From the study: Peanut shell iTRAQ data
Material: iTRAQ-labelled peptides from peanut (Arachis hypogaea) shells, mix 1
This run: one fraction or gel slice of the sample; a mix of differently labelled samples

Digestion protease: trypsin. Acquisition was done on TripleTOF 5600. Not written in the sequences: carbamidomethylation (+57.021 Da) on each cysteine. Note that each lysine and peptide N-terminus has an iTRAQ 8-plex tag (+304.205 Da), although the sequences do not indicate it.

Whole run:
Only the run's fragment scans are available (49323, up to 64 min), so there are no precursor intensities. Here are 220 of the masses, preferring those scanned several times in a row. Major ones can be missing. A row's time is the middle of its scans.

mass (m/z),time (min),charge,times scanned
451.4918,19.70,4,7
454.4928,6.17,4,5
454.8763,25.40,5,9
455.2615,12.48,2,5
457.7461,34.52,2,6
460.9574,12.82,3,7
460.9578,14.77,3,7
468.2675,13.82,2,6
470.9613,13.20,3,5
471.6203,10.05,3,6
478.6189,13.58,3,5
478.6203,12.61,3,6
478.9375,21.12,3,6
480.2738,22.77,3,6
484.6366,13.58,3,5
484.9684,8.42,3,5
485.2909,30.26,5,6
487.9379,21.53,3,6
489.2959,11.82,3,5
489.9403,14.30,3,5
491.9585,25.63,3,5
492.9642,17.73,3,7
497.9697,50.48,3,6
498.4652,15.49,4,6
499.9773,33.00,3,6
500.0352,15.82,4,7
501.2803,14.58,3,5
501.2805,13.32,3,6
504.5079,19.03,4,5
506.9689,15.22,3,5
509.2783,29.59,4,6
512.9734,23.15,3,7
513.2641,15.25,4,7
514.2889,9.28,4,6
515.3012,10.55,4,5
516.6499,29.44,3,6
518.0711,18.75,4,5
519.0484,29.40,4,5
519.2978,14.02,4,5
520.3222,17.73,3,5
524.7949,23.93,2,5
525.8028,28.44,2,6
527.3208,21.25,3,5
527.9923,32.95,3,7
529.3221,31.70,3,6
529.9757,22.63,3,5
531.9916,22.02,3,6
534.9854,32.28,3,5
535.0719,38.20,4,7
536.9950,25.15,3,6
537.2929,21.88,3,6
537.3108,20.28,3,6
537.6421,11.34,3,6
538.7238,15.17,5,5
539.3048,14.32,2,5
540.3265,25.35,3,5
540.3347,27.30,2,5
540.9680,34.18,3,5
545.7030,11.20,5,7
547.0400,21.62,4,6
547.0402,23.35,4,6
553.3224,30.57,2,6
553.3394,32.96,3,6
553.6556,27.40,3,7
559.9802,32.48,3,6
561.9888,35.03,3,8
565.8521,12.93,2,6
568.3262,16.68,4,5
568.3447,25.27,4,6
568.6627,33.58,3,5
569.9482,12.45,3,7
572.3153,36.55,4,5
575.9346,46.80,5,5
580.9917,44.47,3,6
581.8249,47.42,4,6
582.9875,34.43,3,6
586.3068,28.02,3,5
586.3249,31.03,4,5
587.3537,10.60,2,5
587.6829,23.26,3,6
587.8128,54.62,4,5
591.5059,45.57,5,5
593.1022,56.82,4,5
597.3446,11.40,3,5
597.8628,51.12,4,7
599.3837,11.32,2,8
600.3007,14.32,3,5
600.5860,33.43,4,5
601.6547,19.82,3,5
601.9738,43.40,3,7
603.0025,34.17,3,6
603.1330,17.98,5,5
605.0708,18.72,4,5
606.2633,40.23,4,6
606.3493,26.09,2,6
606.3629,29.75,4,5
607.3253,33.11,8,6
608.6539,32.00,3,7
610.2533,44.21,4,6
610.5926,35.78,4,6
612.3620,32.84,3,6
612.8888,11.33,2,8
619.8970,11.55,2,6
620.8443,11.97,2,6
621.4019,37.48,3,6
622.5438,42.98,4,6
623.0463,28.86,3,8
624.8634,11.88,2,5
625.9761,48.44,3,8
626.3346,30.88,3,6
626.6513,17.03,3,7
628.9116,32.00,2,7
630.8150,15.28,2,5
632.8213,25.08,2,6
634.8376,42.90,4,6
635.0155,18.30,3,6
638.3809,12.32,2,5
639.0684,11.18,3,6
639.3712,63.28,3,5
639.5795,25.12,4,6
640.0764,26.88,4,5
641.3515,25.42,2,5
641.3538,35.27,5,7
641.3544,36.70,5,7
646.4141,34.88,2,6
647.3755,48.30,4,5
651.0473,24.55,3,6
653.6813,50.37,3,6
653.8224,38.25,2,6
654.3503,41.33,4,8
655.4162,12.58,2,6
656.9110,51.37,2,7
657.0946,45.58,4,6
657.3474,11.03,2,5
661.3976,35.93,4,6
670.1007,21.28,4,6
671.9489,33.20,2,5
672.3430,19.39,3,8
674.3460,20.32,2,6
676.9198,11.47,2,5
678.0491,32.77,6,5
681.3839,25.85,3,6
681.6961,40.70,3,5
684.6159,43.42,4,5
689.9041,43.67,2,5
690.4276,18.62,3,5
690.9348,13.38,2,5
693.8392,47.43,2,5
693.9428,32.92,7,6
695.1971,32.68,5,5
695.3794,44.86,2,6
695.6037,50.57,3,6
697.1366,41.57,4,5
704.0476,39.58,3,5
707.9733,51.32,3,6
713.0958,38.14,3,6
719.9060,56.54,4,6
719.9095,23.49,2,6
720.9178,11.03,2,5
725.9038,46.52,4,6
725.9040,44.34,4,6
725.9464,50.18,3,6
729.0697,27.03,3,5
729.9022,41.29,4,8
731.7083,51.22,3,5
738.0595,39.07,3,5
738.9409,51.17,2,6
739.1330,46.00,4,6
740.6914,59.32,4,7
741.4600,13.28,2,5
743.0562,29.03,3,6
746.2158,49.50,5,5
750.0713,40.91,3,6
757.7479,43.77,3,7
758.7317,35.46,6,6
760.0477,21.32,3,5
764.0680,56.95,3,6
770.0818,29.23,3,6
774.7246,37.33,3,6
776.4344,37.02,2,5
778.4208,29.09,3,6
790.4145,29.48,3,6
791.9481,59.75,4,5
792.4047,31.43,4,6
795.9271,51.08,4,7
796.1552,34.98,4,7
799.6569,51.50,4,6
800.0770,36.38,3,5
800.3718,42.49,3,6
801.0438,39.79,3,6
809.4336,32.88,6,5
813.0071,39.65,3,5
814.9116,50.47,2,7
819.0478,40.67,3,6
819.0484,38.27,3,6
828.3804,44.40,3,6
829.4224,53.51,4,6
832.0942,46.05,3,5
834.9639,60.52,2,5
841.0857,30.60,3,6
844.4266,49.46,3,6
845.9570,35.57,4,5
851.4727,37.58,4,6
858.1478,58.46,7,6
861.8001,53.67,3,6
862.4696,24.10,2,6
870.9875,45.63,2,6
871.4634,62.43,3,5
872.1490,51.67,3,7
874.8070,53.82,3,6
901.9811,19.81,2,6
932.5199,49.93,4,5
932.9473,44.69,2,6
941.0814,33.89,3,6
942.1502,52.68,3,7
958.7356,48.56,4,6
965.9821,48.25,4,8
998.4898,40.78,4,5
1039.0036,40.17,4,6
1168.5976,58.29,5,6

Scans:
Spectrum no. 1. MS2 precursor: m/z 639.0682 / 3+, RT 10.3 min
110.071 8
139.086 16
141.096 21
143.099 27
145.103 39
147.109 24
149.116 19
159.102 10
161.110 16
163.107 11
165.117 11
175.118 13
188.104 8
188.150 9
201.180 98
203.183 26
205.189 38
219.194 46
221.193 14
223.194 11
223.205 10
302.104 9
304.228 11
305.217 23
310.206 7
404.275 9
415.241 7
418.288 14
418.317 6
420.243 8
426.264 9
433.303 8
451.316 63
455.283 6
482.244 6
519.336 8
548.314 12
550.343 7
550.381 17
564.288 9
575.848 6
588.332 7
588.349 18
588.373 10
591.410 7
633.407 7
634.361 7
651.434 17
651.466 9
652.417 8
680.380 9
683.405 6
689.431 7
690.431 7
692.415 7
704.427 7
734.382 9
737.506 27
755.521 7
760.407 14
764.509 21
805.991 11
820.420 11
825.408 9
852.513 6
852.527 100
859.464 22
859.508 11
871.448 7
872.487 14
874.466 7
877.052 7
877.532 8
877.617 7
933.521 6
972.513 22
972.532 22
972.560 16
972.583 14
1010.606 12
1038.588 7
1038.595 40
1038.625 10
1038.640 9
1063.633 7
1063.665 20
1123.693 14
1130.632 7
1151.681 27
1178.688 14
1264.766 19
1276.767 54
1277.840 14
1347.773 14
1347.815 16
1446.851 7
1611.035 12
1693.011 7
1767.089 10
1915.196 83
Potential peptides:
1. KN(+0.98)GEILTVK	0.99
Assignments: 433.30 -> y(1)-H2O; 451.32 -> y(1); 455.28 -> b(3)²⁺; 550.38 -> y(2); 633.41 -> p-NH3³⁺; 651.43 -> y(3); 683.41 -> b(7)²⁺; 737.51 -> b(1); 764.51 -> y(4); 852.53 -> b(2); 877.62 -> y(5); 1010.61 -> a(4); 1038.60 -> b(4); 1063.67 -> y(7); 1123.69 -> a(5); 1151.68 -> b(5); 1178.69 -> y(8); 1264.77 -> b(6); 1347.82 -> b(7)-H2O; 1446.85 -> b(8)-H2O; 1915.20 -> p

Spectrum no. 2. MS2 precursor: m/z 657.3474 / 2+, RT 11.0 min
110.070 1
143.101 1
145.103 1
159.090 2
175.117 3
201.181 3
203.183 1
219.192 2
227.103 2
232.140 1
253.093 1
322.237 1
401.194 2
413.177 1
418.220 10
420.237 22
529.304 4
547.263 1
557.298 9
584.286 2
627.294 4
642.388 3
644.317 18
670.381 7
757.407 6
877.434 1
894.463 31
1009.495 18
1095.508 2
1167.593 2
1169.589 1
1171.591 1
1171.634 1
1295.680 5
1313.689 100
Potential peptides:
1. DHLPEWGR	0.99
Assignments: 110.07 -> imm H; 159.09 -> imm W; 175.12 -> y(1); 227.10 -> internal PE; 232.14 -> y(2); 401.19 -> y(3)-NH3; 418.22 -> y(3); 420.24 -> b(1); 529.30 -> a(2); 547.26 -> y(4); 557.30 -> b(2); 627.29 -> y(5)-NH3; 642.39 -> a(3); 644.32 -> y(5); 670.38 -> b(3); 757.41 -> y(6); 877.43 -> y(7)-NH3; 894.46 -> y(7); 1313.69 -> p

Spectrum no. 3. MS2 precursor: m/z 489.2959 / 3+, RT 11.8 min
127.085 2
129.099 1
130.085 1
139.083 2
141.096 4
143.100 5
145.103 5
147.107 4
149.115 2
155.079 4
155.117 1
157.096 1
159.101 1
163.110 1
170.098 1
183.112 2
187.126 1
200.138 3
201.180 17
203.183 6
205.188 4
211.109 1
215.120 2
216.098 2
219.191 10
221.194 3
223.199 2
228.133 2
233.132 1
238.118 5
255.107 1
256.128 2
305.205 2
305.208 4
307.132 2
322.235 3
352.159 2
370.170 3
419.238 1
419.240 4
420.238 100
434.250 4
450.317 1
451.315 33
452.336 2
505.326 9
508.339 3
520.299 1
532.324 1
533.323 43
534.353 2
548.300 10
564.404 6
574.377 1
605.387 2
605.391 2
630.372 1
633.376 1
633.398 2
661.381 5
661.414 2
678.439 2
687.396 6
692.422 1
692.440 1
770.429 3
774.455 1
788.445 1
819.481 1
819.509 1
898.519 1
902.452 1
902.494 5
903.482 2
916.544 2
Potential peptides:
1. DLPGTNIK	0.99
Assignments: 200.14 -> internal NI-CO; 216.10 -> internal TN; 228.13 -> internal NI; 238.12 -> internal PGT-H2O; 256.13 -> internal PGT; 370.17 -> internal PGTN; 420.24 -> b(1); 451.32 -> y(1); 505.33 -> a(2); 533.32 -> b(2); 564.40 -> y(2); 630.37 -> b(3); 661.41 -> y(3)-NH3; 678.44 -> y(3); 687.40 -> b(4); 770.43 -> b(5)-H2O; 788.45 -> b(5); 819.48 -> y(5)-NH3; 902.49 -> b(6); 916.54 -> y(6)-NH3

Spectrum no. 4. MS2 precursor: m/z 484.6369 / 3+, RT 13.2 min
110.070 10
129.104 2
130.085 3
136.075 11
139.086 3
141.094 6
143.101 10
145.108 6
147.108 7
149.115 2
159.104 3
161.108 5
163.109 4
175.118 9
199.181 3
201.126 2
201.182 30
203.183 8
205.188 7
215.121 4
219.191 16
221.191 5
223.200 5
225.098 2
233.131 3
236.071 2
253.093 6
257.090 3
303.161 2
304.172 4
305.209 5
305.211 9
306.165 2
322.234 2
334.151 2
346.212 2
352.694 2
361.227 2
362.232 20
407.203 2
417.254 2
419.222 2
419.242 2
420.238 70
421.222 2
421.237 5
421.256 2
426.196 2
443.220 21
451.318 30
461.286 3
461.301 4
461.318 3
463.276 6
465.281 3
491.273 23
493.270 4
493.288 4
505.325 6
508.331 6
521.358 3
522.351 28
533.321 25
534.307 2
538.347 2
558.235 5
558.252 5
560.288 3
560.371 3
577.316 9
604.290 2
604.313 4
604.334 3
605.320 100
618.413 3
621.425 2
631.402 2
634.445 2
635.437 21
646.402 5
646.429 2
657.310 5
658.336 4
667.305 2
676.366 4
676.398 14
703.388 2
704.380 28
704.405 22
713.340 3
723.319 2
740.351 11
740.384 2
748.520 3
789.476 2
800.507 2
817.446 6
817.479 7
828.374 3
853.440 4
Potential peptides:
1. GENVILAK	0.99
Assignments: 305.21 -> tag ion; 362.23 -> b(1); 451.32 -> y(1); 463.28 -> a(2); 491.27 -> b(2); 505.33 -> y(2)-NH3; 522.35 -> y(2); 577.32 -> a(3); 605.32 -> b(3); 618.41 -> y(3)-NH3; 635.44 -> y(3); 704.38 -> b(4); 748.52 -> y(4); 789.48 -> a(5); 817.48 -> b(5)

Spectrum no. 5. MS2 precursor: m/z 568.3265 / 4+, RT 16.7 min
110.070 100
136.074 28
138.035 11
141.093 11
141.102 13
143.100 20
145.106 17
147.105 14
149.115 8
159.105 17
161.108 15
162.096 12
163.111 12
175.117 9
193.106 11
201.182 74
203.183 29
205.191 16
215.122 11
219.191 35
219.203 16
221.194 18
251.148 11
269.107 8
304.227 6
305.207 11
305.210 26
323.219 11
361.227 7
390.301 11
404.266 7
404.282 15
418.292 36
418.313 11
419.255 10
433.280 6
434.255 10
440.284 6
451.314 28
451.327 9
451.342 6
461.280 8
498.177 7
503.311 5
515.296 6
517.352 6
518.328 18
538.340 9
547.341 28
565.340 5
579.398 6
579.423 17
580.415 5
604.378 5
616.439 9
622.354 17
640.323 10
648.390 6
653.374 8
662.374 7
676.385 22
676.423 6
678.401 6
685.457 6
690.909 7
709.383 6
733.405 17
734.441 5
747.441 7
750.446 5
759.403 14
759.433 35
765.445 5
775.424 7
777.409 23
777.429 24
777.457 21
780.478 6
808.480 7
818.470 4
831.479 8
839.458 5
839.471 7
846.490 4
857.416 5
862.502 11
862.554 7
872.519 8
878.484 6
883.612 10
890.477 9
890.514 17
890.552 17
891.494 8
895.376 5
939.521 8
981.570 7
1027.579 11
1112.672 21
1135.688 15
Potential peptides:
1. IEETLHMGGN(+0.98)KK	0.90
Assignments: 110.07 -> imm H; 305.21 -> tag ion; 390.30 -> a(1); 418.29 -> b(1); 451.31 -> y(1); 547.34 -> b(2); 648.39 -> a(3); 662.37 -> internal GGN(+0.98)K; 676.39 -> b(3); 690.91 -> y(7)²⁺; 747.44 -> y(8)²⁺; 759.43 -> b(4)-H2O; 777.43 -> b(4); 862.50 -> y(10)²⁺; 872.52 -> b(5)-H2O; 883.61 -> y(2); 890.51 -> b(5); 1027.58 -> b(6); 1112.67 -> y(5)

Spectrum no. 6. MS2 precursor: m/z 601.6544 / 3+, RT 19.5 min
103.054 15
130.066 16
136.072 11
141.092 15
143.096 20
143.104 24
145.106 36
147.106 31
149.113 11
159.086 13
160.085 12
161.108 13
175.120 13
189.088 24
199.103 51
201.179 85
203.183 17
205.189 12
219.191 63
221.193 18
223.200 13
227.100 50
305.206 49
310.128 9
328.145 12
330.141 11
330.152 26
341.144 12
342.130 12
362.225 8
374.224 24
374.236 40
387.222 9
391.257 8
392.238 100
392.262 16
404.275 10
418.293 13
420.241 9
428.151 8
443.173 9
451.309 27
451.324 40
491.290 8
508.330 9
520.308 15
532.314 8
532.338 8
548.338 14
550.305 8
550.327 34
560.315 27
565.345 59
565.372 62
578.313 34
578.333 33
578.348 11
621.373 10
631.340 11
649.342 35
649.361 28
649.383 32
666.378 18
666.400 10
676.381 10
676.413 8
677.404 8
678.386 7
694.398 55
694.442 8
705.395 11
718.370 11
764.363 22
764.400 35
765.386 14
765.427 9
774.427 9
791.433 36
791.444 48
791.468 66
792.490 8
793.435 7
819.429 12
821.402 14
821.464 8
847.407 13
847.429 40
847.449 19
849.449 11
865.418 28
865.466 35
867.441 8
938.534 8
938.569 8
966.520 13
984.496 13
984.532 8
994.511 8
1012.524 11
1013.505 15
Potential peptides:
1. SWAN(+0.98)TFPENK	0.99
Assignments: 387.22 -> y(4)-H2O²⁺; 451.32 -> y(1); 548.34 -> y(2)-NH3; 550.33 -> a(2); 560.32 -> b(2)-H2O; 565.37 -> y(2); 578.33 -> b(2); 621.37 -> a(3); 649.36 -> b(3); 676.41 -> y(3)-H2O; 694.40 -> y(3); 764.40 -> b(4); 774.43 -> y(4)-NH3; 791.47 -> y(4); 847.43 -> b(5)-H2O; 938.53 -> y(5); 994.51 -> b(6)-H2O; 1012.52 -> b(6)

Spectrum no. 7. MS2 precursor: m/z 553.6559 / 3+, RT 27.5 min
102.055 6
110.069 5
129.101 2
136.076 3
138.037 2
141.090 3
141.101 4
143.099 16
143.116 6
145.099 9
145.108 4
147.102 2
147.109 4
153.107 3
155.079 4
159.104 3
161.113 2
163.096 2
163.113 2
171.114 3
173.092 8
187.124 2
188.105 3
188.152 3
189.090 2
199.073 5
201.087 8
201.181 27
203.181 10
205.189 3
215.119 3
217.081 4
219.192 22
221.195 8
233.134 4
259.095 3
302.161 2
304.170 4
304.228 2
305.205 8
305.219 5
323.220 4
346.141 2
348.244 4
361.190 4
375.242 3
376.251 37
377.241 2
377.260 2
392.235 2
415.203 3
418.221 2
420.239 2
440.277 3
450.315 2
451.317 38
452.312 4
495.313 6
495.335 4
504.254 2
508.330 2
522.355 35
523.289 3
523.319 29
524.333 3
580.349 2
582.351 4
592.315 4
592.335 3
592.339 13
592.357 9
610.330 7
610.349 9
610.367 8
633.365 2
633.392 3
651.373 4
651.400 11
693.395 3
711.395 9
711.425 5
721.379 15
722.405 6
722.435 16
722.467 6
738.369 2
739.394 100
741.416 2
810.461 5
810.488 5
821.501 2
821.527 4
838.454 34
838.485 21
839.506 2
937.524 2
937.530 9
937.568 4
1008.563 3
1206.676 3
Potential peptides:
1. AFSEVVAEAK	0.99
Assignments: 102.06 -> imm E; 143.12 -> internal VA-CO; 171.11 -> internal VA; 173.09 -> internal AE-CO; 199.07 -> internal SE-H2O; 201.09 -> internal AE; 217.08 -> internal SE; 376.25 -> b(1); 451.32 -> y(1); 522.36 -> y(2); 523.32 -> b(2); 582.35 -> a(3); 592.34 -> b(3)-H2O; 610.35 -> b(3); 633.37 -> y(9)-H2O²⁺; 633.39 -> y(3)-H2O; 651.40 -> y(3); 711.40 -> a(4); 721.38 -> b(4)-H2O; 722.44 -> y(4); 739.39 -> b(4); 810.46 -> a(5); 821.50 -> y(5); 838.45 -> b(5); 937.53 -> b(6); 1008.56 -> b(7)

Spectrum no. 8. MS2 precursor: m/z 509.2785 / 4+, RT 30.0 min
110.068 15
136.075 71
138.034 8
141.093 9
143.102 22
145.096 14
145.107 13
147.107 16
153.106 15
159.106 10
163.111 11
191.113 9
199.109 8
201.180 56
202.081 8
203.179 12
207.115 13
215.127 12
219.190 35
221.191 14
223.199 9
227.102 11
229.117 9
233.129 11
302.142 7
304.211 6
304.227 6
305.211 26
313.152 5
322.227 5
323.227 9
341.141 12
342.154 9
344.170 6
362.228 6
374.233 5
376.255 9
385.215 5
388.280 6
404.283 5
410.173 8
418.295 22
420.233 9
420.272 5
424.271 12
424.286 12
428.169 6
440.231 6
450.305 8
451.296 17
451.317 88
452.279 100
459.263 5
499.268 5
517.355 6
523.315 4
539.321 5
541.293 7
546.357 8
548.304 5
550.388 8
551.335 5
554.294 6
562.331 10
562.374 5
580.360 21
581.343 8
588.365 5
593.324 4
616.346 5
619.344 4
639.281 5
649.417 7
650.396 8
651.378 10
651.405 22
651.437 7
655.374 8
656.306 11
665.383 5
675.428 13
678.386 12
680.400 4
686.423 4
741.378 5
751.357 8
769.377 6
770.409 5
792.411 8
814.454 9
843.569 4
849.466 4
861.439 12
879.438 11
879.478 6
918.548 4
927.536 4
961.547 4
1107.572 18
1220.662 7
Potential peptides:
1. FPENSVELYAEK	0.99
Assignments: 136.08 -> imm Y; 305.21 -> tag ion; 424.29 -> a(1); 451.32 -> y(1); 452.28 -> b(1); 580.36 -> y(2); 651.41 -> y(3); 678.39 -> b(3); 792.41 -> b(4); 814.45 -> y(4); 861.44 -> b(5)-H2O; 879.44 -> b(5); 927.54 -> y(5); 1107.57 -> b(7); 1220.66 -> b(8)

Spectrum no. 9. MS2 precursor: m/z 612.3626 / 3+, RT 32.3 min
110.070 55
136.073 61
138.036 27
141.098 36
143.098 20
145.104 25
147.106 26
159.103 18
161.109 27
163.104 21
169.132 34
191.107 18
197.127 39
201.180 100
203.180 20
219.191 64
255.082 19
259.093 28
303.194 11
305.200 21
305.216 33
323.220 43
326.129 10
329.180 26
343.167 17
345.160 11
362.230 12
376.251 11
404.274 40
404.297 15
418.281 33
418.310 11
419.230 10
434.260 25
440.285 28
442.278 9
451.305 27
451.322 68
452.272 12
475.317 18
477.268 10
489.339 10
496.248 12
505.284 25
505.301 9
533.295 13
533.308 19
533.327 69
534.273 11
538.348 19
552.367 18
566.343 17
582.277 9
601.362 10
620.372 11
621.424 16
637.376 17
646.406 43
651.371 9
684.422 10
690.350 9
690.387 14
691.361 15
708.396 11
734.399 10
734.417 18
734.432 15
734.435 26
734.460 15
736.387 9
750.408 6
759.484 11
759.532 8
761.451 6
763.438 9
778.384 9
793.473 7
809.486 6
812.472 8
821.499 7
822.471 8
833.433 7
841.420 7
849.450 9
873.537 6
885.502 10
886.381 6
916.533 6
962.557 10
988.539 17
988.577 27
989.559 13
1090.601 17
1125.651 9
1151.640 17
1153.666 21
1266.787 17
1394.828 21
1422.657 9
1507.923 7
Potential peptides:
1. VEIINDLPADK	0.99
Assignments: 404.27 -> b(1); 451.32 -> y(1); 533.33 -> b(2); 566.34 -> y(2); 637.38 -> y(3); 646.41 -> b(3); 734.44 -> y(4); 759.48 -> b(4); 873.54 -> b(5); 962.56 -> y(6); 988.58 -> b(6)

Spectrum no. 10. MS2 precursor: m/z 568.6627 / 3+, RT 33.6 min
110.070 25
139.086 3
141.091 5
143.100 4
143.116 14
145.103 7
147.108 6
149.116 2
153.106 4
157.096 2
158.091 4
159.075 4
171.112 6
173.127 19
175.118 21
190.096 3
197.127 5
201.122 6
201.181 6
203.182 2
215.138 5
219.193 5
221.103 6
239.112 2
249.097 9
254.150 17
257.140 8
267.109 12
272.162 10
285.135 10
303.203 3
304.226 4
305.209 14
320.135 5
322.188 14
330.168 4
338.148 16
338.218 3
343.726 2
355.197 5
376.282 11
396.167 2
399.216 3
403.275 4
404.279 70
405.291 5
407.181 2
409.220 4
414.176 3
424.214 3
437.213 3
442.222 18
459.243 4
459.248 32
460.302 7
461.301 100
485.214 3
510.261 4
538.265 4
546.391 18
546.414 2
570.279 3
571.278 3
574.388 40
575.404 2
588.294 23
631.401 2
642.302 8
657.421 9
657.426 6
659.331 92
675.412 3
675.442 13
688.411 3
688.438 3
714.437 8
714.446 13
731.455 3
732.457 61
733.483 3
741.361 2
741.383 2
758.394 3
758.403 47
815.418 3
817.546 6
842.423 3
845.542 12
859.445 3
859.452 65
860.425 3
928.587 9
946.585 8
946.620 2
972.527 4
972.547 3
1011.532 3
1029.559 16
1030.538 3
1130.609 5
Potential peptides:
1. VGLTGLTVAEHFR	0.99
Assignments: 110.07 -> imm H; 158.09 -> y(1)-NH3; 171.11 -> internal GL; 173.13 -> internal TV-CO; 175.12 -> y(1); 197.13 -> internal LT-H2O; 201.12 -> internal TV; 215.14 -> internal LT; 239.11 -> internal EH-CO; 249.10 -> internal EH-H2O; 254.15 -> internal GLT-H2O; 257.14 -> internal HF-CO; 267.11 -> internal EH; 272.16 -> internal GLT; 285.14 -> internal HF; 320.14 -> internal AEH-H2O; 322.19 -> y(2); 330.17 -> y(5)²⁺; 338.15 -> internal AEH; 376.28 -> a(1); 396.17 -> internal EHF-H2O; 404.28 -> b(1); 414.18 -> internal EHF; 437.21 -> internal VAEH; 442.22 -> y(3)-NH3; 459.25 -> y(3); 461.30 -> b(2); 485.21 -> internal AEHF; 546.39 -> a(3); 570.28 -> y(4)-H2O; 574.39 -> b(3); 588.29 -> y(4); 642.30 -> y(5)-NH3; 657.43 -> b(4)-H2O; 659.33 -> y(5); 675.44 -> b(4); 714.45 -> b(5)-H2O; 732.46 -> b(5); 741.36 -> y(6)-NH3; 758.39 -> y(6); 817.55 -> a(6); 842.42 -> y(7)-NH3; 845.54 -> b(6); 859.45 -> y(7); 928.59 -> b(7)-H2O; 946.59 -> b(7); 972.53 -> y(8); 1011.53 -> y(9)-H2O; 1029.56 -> y(9); 1130.61 -> y(10)

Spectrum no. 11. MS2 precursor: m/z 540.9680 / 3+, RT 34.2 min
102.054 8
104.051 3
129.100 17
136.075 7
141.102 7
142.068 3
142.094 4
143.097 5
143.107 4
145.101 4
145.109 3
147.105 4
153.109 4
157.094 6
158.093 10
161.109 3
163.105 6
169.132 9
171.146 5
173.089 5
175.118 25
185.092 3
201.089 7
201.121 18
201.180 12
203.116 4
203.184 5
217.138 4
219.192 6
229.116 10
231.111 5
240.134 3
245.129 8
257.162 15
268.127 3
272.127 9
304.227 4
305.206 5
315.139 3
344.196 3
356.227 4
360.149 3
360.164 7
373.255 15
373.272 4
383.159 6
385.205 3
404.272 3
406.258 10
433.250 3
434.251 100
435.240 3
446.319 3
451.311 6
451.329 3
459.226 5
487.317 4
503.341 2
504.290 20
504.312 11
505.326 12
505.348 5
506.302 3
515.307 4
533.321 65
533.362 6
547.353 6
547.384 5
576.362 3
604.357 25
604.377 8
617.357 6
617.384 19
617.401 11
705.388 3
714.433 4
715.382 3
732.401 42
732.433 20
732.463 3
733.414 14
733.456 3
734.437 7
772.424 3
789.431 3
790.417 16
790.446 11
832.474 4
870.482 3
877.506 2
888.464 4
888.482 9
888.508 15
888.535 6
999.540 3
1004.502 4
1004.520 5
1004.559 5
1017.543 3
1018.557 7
Potential peptides:
1. EVAEGVDLMVVR	0.99
Assignments: 102.05 -> imm E; 104.05 -> imm M; 158.09 -> y(1)-NH3; 175.12 -> y(1); 201.12 -> internal DL-CO; 217.14 -> internal LM-CO; 229.12 -> internal DL; 245.13 -> internal LM; 257.16 -> y(2)-NH3; 344.20 -> internal LMV; 356.23 -> y(3)-NH3; 373.26 -> y(3); 385.21 -> internal GVDL; 406.26 -> a(1); 434.25 -> b(1); 459.23 -> internal VDLM; 504.29 -> y(4); 505.33 -> a(2); 515.31 -> b(2)-H2O; 533.32 -> b(2); 576.36 -> a(3); 604.36 -> b(3); 617.38 -> y(5); 715.38 -> b(4)-H2O; 732.40 -> y(6); 733.41 -> b(4); 772.42 -> b(5)-H2O; 790.42 -> b(5); 870.48 -> y(8)-H2O; 888.51 -> y(8); 999.54 -> y(9)-H2O; 1004.52 -> b(7); 1017.54 -> y(9)

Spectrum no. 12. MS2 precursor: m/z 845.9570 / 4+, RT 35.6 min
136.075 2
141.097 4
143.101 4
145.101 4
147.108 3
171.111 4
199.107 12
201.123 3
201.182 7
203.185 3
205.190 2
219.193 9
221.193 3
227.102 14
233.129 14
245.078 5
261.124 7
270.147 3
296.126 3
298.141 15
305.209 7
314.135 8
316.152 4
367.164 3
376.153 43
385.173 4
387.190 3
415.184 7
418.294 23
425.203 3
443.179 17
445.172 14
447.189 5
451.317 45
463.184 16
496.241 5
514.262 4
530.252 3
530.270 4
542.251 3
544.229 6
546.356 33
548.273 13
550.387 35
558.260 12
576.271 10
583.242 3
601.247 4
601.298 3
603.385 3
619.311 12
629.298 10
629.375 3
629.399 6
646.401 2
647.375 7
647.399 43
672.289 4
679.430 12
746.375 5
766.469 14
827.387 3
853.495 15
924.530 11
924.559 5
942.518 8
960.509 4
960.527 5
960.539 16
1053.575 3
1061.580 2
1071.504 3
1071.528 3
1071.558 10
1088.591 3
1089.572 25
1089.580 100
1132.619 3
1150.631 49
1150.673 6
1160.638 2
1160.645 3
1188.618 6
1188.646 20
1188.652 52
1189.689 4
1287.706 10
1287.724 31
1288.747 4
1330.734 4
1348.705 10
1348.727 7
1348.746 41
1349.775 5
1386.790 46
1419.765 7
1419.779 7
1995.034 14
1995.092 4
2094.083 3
Potential peptides:
1. IQTPTDEVVVPYDSLAPTPEASSEVK	0.99
Assignments: 136.08 -> imm Y; 171.11 -> internal TP-CO; 199.11 -> internal TP; 201.12 -> internal SL; 227.10 -> internal PE; 233.13 -> internal PY-CO; 245.08 -> internal DE; 261.12 -> internal PY; 270.15 -> internal APT; 296.13 -> internal PTD-H2O; 298.14 -> internal PEA; 314.14 -> internal PTD; 316.15 -> internal DSL; 376.15 -> internal PYD; 385.17 -> internal PEAS; 387.19 -> internal DSLA; 415.18 -> internal TPTD; 418.29 -> b(1); 425.20 -> internal PTPE; 443.18 -> internal PTDE; 451.32 -> y(1); 463.18 -> internal PYDS; 496.24 -> internal PTPEA; 546.36 -> b(2); 550.39 -> y(2); 576.27 -> internal PYDSL; 601.25 -> internal PEASSE; 629.40 -> b(3)-H2O; 647.40 -> b(3); 679.43 -> y(3); 766.47 -> y(4); 853.50 -> y(5); 924.53 -> y(6); 942.52 -> b(6)-H2O; 960.53 -> b(6); 1053.58 -> y(7); 1061.58 -> a(7); 1071.56 -> b(7)-H2O; 1088.59 -> y(18)-NH3²⁺; 1089.57 -> b(7); 1132.62 -> y(8)-H2O; 1150.63 -> y(8); 1160.65 -> a(8); 1188.65 -> b(8); 1287.71 -> b(9); 1330.73 -> y(10)-H2O; 1348.73 -> y(10); 1386.79 -> b(10); 1419.77 -> y(11); 1995.03 -> y(16); 2094.08 -> y(17)

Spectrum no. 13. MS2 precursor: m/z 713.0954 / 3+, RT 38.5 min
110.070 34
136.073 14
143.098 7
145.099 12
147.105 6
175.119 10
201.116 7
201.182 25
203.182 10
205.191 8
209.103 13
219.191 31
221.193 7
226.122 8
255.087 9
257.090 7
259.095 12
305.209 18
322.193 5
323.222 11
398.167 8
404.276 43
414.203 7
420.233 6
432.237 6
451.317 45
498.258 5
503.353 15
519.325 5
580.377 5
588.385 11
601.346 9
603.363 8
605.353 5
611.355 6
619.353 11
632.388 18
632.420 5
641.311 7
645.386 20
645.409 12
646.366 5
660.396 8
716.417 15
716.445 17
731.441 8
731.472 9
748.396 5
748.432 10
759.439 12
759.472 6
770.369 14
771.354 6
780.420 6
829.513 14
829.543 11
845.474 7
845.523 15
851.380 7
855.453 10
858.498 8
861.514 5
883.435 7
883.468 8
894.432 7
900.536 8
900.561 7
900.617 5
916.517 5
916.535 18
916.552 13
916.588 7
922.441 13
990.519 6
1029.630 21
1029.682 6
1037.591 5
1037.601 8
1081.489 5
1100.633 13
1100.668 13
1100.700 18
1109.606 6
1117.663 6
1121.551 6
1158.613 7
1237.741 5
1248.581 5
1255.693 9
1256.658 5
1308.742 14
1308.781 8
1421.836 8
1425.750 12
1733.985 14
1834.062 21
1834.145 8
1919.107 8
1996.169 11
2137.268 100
Potential peptides:
1. VVEVNALAHALAGHK	0.99
Assignments: 110.07 -> imm H; 404.28 -> b(1); 451.32 -> y(1); 503.35 -> b(2); 588.39 -> y(2); 619.35 -> b(9)²⁺; 632.39 -> b(3); 645.41 -> y(3); 646.37 -> b(10)-NH3²⁺; 716.45 -> y(4); 731.47 -> b(4); 829.51 -> y(5); 858.50 -> y(14)-H2O²⁺; 900.56 -> y(6); 916.54 -> b(6); 1029.63 -> b(7); 1037.60 -> y(7); 1100.67 -> b(8); 1237.74 -> b(9); 1308.74 -> b(10); 1421.84 -> b(11); 1733.99 -> y(14); 2137.27 -> p

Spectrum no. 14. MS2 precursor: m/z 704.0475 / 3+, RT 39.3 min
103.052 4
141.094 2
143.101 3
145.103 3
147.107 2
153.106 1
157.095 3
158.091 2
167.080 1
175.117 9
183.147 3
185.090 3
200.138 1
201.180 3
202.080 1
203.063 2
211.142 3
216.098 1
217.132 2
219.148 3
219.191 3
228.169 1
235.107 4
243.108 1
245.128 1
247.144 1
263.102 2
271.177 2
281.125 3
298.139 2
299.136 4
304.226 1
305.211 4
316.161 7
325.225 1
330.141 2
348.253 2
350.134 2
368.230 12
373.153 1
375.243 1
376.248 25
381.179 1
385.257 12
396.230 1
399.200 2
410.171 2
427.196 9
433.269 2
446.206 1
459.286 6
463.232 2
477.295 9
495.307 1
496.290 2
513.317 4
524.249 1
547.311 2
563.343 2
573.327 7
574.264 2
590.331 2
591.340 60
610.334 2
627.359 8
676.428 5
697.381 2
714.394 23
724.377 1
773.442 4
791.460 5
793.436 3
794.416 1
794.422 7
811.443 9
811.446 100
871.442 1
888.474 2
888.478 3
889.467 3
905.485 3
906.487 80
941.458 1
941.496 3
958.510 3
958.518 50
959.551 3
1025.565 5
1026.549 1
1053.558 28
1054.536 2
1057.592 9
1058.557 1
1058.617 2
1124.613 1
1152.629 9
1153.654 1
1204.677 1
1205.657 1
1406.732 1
Potential peptides:
1. ATNISDFVFPSNQPLR	0.99
Assignments: 158.09 -> y(1)-NH3; 175.12 -> y(1); 216.10 -> internal TN; 219.15 -> internal FV-CO; 235.11 -> internal DF-CO; 243.11 -> internal NQ; 245.13 -> internal FP; 247.14 -> internal FV; 263.10 -> internal DF; 271.18 -> y(2)-NH3; 281.13 -> internal PSN-H2O; 299.14 -> internal PSN; 330.14 -> internal SNQ; 348.25 -> a(1); 350.13 -> internal SDF; 368.23 -> y(3)-NH3; 376.25 -> b(1); 385.26 -> y(3); 427.20 -> internal PSNQ; 446.21 -> internal FPSN; 459.29 -> b(2)-H2O; 477.30 -> b(2); 495.31 -> y(4)-H2O; 496.29 -> y(4)-NH3; 513.32 -> y(4); 524.25 -> internal PSNQP; 563.34 -> a(3); 573.33 -> b(3)-H2O; 591.34 -> b(3); 610.33 -> y(5)-NH3; 627.36 -> y(5); 714.39 -> y(6); 773.44 -> b(5)-H2O; 791.46 -> b(5); 793.44 -> y(7)-H2O; 794.42 -> y(7)-NH3; 811.44 -> y(7); 888.47 -> b(6)-H2O; 889.47 -> b(6)-NH3; 906.49 -> b(6); 941.50 -> y(8)-NH3; 958.51 -> y(8); 1025.57 -> a(7); 1053.56 -> b(7); 1057.59 -> y(9); 1152.63 -> b(8); 1406.73 -> y(12)

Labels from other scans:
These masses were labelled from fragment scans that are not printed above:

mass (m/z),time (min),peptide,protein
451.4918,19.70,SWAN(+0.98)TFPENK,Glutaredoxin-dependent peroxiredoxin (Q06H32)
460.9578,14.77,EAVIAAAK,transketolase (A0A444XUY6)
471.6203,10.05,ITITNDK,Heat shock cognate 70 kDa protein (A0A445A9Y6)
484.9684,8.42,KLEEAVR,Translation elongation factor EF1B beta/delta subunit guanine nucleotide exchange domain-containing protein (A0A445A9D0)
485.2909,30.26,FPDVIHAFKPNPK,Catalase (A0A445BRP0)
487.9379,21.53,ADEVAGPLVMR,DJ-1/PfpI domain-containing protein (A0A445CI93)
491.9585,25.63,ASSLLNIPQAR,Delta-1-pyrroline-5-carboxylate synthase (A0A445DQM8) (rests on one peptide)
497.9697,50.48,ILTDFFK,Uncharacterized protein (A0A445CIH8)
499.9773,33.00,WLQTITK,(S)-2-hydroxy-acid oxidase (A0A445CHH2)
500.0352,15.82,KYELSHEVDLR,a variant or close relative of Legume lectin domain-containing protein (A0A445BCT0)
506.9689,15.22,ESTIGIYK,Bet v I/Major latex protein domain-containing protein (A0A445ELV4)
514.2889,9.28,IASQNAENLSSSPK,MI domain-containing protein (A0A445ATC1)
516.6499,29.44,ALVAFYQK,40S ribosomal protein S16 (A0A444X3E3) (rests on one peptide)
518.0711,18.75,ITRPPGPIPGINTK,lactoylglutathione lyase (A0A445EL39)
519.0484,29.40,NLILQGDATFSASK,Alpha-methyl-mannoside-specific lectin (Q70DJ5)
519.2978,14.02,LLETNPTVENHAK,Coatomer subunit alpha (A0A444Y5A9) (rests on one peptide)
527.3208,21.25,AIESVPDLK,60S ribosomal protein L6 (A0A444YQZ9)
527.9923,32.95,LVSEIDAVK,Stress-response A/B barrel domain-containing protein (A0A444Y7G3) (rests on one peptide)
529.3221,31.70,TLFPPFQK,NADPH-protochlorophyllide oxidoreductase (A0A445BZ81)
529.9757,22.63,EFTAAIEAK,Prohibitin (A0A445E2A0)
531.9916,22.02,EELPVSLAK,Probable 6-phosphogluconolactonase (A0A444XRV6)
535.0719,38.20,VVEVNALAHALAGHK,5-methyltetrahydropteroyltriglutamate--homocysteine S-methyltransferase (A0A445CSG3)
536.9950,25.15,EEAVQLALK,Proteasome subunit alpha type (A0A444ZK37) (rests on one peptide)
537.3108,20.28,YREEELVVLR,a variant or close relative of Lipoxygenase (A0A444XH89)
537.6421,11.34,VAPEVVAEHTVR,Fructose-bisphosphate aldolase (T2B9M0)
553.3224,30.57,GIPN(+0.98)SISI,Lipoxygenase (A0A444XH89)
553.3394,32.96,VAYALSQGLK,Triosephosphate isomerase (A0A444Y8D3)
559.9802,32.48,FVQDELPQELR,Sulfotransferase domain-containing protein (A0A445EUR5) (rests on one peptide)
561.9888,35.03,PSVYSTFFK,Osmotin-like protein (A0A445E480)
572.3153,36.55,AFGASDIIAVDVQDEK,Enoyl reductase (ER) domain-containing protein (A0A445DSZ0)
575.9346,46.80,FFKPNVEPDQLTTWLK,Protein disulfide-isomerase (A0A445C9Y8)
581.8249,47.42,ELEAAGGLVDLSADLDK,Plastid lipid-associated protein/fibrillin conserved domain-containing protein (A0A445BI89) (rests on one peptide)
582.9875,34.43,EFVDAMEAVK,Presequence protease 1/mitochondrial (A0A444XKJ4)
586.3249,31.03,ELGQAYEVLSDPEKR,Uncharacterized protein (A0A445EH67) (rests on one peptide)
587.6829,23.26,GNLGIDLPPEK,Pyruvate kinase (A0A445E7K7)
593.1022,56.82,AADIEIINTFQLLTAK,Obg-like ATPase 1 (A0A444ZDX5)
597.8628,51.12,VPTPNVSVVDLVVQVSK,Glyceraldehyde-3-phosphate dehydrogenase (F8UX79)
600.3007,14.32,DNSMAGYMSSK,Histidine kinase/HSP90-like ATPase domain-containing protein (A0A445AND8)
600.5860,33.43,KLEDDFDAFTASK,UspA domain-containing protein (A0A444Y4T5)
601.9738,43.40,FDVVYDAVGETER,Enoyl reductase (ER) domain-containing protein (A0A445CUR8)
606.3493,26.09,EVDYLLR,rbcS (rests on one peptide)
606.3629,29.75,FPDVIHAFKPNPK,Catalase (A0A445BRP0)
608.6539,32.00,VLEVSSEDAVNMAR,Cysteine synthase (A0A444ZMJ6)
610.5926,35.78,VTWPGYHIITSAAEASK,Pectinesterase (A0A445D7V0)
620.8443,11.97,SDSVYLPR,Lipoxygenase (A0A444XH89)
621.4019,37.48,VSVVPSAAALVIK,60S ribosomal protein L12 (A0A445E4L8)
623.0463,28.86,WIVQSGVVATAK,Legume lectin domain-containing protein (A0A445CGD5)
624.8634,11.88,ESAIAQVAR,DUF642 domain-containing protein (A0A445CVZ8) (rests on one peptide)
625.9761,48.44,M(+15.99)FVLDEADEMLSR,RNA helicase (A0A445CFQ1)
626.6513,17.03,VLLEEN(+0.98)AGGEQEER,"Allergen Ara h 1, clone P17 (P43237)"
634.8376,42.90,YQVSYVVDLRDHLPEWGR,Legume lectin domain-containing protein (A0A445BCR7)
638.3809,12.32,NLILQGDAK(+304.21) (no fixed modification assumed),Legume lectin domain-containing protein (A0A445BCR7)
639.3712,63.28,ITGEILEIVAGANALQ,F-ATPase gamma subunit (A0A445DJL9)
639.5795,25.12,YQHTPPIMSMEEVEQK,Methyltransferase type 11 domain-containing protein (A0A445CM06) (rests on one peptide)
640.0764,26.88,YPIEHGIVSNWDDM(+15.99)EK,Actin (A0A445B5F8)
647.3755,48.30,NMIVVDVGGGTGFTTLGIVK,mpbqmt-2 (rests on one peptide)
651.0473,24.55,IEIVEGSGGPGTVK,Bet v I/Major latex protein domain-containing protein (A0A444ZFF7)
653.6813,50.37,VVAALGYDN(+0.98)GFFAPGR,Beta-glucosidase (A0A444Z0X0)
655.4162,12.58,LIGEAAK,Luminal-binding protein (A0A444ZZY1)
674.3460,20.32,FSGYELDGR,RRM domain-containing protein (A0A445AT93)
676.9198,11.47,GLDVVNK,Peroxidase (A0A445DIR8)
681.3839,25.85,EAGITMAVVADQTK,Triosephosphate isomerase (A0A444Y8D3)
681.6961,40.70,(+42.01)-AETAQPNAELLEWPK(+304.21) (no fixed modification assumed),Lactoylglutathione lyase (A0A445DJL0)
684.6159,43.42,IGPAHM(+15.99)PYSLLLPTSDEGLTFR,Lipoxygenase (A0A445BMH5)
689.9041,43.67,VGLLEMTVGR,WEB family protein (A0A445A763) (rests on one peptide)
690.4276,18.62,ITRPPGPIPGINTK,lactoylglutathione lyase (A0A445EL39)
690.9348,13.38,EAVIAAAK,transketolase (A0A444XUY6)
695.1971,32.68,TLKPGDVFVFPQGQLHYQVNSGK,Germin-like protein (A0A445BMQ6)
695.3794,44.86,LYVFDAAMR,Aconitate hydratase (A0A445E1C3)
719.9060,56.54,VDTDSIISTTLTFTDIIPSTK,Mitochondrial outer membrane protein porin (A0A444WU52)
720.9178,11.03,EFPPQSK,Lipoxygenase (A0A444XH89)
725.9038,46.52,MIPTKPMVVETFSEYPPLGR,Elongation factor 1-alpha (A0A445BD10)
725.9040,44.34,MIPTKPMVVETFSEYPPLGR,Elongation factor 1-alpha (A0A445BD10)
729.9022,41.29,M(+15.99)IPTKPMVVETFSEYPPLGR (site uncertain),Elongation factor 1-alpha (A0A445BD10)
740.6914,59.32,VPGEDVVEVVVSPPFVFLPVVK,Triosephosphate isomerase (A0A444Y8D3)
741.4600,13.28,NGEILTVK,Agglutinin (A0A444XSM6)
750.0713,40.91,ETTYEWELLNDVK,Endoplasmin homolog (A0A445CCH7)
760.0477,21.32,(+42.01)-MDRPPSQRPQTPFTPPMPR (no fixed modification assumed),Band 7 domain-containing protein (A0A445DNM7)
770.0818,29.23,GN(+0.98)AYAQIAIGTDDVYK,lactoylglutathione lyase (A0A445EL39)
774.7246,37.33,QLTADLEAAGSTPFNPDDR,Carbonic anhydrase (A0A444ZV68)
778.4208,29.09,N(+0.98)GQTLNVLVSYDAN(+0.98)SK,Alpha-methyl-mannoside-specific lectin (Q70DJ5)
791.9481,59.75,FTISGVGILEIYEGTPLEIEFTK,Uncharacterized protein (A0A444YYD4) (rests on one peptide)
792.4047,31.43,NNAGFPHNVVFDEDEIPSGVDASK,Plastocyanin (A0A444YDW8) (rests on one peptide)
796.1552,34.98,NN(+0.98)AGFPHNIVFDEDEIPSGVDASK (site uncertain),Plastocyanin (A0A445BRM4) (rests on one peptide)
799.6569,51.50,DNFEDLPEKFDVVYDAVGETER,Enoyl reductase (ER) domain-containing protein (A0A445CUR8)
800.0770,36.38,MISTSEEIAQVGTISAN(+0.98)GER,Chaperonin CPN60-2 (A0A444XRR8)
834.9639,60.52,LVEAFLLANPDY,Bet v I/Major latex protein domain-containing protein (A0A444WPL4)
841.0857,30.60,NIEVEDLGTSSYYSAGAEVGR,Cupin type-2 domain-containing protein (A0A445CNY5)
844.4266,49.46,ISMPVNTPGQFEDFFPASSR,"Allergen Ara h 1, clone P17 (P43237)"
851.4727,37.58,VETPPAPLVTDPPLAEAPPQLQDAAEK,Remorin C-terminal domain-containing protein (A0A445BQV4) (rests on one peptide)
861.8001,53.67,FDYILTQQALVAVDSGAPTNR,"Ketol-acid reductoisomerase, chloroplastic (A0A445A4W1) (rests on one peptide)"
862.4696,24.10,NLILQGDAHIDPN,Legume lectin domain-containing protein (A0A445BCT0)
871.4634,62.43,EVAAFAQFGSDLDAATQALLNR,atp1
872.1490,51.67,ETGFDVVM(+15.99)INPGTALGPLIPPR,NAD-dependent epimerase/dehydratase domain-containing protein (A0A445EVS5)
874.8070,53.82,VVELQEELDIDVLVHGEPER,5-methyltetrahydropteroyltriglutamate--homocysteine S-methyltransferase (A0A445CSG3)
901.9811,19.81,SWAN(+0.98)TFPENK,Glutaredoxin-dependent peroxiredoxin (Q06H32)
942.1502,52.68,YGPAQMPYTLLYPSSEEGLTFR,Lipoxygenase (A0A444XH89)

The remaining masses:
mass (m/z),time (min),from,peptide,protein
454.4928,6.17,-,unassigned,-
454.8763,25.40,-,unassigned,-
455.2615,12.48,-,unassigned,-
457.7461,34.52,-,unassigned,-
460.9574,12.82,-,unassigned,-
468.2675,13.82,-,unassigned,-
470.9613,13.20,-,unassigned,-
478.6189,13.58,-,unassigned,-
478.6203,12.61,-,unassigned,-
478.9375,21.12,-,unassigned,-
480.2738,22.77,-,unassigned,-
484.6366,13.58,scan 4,GENVILAK,Protein disulfide-isomerase (A0A444Y833)
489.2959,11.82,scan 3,DLPGTNIK,Cysteine synthase (A0A444ZMJ6)
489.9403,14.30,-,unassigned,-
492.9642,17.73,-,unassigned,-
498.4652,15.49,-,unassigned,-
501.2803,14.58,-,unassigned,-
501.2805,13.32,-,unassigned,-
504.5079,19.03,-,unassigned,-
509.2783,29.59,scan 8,FPENSVELYAEK,a variant or close relative of 40S ribosomal protein S3 (A0A0A6ZDX8)
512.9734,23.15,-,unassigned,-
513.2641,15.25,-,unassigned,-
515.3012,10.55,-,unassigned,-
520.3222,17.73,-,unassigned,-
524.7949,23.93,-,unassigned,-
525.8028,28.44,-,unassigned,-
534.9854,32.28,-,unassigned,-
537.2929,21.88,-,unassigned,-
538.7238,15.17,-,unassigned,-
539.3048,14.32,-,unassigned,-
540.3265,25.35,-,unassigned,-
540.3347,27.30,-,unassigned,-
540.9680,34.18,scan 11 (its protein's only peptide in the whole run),EVAEGVDLMVVR,Isopropylmalate dehydrogenase-like domain-containing protein (A0A445CCC7) (rests on one peptide)
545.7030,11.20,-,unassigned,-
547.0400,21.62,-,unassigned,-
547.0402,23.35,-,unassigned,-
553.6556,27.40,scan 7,AFSEVVAEAK,ACT domain-containing protein (A0A444ZS01)
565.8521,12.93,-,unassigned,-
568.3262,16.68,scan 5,IEETLHMGGN(+0.98)KK,Uncharacterized protein (A0A445CSM1)
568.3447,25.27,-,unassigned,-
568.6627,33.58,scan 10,VGLTGLTVAEHFR,ATP synthase subunit beta (A0A444XW75)
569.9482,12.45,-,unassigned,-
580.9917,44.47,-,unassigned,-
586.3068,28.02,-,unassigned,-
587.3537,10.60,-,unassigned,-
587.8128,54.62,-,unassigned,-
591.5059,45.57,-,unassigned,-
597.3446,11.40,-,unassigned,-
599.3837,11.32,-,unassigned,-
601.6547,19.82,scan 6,SWAN(+0.98)TFPENK,Glutaredoxin-dependent peroxiredoxin (Q06H32)
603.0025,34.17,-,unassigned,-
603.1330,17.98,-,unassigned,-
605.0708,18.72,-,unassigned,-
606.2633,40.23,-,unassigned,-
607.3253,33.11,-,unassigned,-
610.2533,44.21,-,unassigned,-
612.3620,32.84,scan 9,VEIINDLPADK,threonine--tRNA ligase (A0A445D857)
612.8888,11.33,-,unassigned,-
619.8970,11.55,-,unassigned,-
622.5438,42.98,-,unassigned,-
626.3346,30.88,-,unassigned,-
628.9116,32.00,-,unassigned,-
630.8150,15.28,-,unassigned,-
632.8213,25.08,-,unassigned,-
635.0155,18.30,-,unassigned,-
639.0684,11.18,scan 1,KN(+0.98)GEILTVK,Agglutinin (A0A444XSM6)
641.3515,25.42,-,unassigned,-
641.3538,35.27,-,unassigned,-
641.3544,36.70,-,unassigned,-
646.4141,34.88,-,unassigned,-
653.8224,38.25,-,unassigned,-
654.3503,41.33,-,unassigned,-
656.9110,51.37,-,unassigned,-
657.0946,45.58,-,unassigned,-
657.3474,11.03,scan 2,DHLPEWGR,Legume lectin domain-containing protein (A0A445BCR7)
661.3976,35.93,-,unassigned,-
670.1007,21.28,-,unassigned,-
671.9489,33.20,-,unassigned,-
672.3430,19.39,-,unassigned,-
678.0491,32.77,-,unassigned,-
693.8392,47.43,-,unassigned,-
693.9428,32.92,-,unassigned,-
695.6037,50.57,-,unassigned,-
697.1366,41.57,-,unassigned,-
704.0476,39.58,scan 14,ATNISDFVFPSNQPLR,Tyrosinase copper-binding domain-containing protein (A0A445DRB1)
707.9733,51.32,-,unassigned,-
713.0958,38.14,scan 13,VVEVNALAHALAGHK,5-methyltetrahydropteroyltriglutamate--homocysteine S-methyltransferase (A0A445CSG3)
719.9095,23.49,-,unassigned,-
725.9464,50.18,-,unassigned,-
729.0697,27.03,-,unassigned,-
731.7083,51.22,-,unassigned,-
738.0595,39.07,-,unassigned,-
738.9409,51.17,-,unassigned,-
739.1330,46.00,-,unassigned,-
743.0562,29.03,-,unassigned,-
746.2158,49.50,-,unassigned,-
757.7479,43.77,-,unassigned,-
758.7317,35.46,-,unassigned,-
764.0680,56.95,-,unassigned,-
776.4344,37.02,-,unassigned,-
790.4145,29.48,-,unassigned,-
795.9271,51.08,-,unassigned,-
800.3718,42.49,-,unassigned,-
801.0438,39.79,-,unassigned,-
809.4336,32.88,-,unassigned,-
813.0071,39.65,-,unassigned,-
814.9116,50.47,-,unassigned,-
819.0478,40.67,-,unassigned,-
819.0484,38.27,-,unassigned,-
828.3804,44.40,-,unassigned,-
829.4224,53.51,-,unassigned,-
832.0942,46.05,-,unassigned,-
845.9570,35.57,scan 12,IQTPTDEVVVPYDSLAPTPEASSEVK,UTP--glucose-1-phosphate uridylyltransferase (A0A445DQ58)
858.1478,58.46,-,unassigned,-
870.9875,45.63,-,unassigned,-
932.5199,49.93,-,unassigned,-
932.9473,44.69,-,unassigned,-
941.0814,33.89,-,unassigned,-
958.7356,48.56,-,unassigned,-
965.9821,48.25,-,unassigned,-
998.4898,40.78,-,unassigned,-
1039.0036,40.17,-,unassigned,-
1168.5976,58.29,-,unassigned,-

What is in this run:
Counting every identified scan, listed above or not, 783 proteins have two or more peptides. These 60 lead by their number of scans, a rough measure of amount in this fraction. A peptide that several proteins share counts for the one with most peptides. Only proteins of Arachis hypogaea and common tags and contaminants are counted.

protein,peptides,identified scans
"Glyceraldehyde-3-phosphate dehydrogenase (Ahy_B08g088981, A0A444XWG6)",9,144
"Lipoxygenase (Ahy_B09g095845, A0A444XH89)",20,105
"Legume lectin domain-containing protein (Ahy_A09g041451, A0A445BCT0)",16,105
"Glutaredoxin-dependent peroxiredoxin (Ahy_B05g074802, Q06H32)",3,79
"5-methyltetrahydropteroyltriglutamate--homocysteine S-methyltransferase (Ahy_A06g029153, A0A445CSG3)",14,75
"Elongation factor 1-alpha (Ahy_A09g041498, A0A445BD10)",7,69
"Tyrosinase copper-binding domain-containing protein (Ahy_A03g010959, A0A445DP80)",6,68
"Histidine kinase/HSP90-like ATPase domain-containing protein (Ahy_B01g052015, A0A445AND8)",13,59
"Allergen Ara h 1, clone P17 (P43237)",9,59
"Catalase (Ahy_A08g037744, A0A445BRP0)",12,55
"Legume lectin domain-containing protein (Ahy_A09g041438, A0A445BCR7)",10,50
"Tyrosinase copper-binding domain-containing protein (Ahy_A03g011634, A0A445DRA1)",6,49
"L-ascorbate peroxidase (APX, A1Z1T1)",4,47
"Lipoxygenase (Ahy_A09g045487, A0A445BMH5)",15,45
Alpha-methyl-mannoside-specific lectin (Q70DJ5),13,43
"D-3-phosphoglycerate dehydrogenase (Ahy_B09g099960, A0A444XV99)",10,43
"Tyrosinase copper-binding domain-containing protein (Ahy_A03g011642, A0A445DRB1)",7,40
"Fructose-bisphosphate aldolase (Ahy_A07g032979, T2B9M0)",7,39
"RNA helicase (Ahy_A07g036260, A0A445CFQ1)",6,39
"Cupin type-1 domain-containing protein (Ahy_A06g027766, A0A445CPR7)",17,38
"phosphopyruvate hydratase (Ahy_B06g082926, A0A444YP26)",14,38
"ATP synthase subunit beta (Ahy_B09g099922, A0A444XW75)",12,38
"Guanosine nucleotide diphosphate dissociation inhibitor (Ahy_B03g062363, A0A444ZU42)",5,36
"Triosephosphate isomerase (Ahy_B08g094191, A0A444Y8D3)",7,35
"Enoyl reductase (ER) domain-containing protein (Ahy_A06g029967, A0A445CUR8)",8,33
"Protein disulfide-isomerase (Ahy_A07g033739, A0A445C9Y8)",8,32
"Peptidyl-prolyl cis-trans isomerase (Ahy_B09g098848, A0A444XS96)",6,32
"ACT domain-containing protein (Ahy_B03g061776, A0A444ZS01)",9,31
"Cysteine proteinase (Ahy_B06g085984, A0A444YW80)",7,31
"Adenosylhomocysteinase (Ahy_B03g061767, A0A444ZRU7)",6,31
"Uncharacterized protein (DS421_19g665770, A0A6B9VBK0)",2,30
"Germin-like protein (Ahy_A09g045604, A0A445BMQ6)",4,29
"Actin (Ahy_A10g048551, A0A445B5F8)",9,28
"UTP--glucose-1-phosphate uridylyltransferase (Ahy_A03g011249, A0A445DQ58)",7,28
"Chaperonin CPN60-2 (Ahy_B09g098393, A0A444XRR8)",7,27
"CBS domain-containing protein (Ahy_B07g087366, A0A444YBV0)",5,27
"monodehydroascorbate reductase (NADH) (Ahy_A02g005596, A0A445E7N6)",3,27
"Cysteine synthase (Ahy_B04g072149, A0A444ZMJ6)",9,26
"UDP-glucose 6-dehydrogenase (Ahy_A04g017558, A0A445DBF2)",6,26
"Phosphoglycerate kinase (Ahy_B08g090732, A0A444Y0J8)",5,26
"Superoxide dismutase [Cu-Zn] (Ahy_A03g016970, A0A445E4U2)",4,26
"transketolase (Ahy_B09g099515, A0A444XUY6)",7,25
"Tubulin beta chain (Ahy_B09g100240, A0A444XW61)",7,24
"Formate dehydrogenase, mitochondrial (Ahy_A05g022553, A0A444Z225)",7,24
"Cupin type-1 domain-containing protein (Ahy_B03g062349, A0A444ZU18)",7,24
"Lactoylglutathione lyase (Ahy_A04g021207, A0A445DJL0)",4,24
"Methanethiol oxidase (Ahy_B04g069106, A0A444ZBQ0)",7,23
"Aconitate hydratase (Ahy_A03g015651, A0A445E1C3)",6,23
"Leucine-rich repeat-containing N-terminal plant-type domain-containing protein (Ahy_A03g010486, A0A445DM99)",6,23
"Luminal-binding protein (Ahy_B03g064609, A0A444ZZY1)",7,22
"Tr-type G domain-containing protein (Ahy_B08g091358, A0A444Y212)",12,21
"V-type proton ATPase catalytic subunit A (Ahy_A04g021649, A0A445DLJ6)",8,21
"Uridine 5'-monophosphate synthase (Ahy_B04g071909, A0A444ZLZ9)",6,21
"Agglutinin (Ahy_B09g099017, A0A444XSM6)",3,21
"lactoylglutathione lyase (Ahy_A01g000788, A0A445EL39)",3,21
"Germin-like protein (OxOxs, A7LIS5)",3,21
"Aminopeptidase (Ahy_A07g033251, A0A445C8Y0)",7,20
"Endoplasmin homolog (Ahy_A07g034704, A0A445CCH7)",6,20
"Obg-like ATPase 1 (Ahy_B04g069871, A0A444ZDX5)",6,20
"40S ribosomal protein S3 (Ahy_A01g001693, A0A0A6ZDX8)",6,20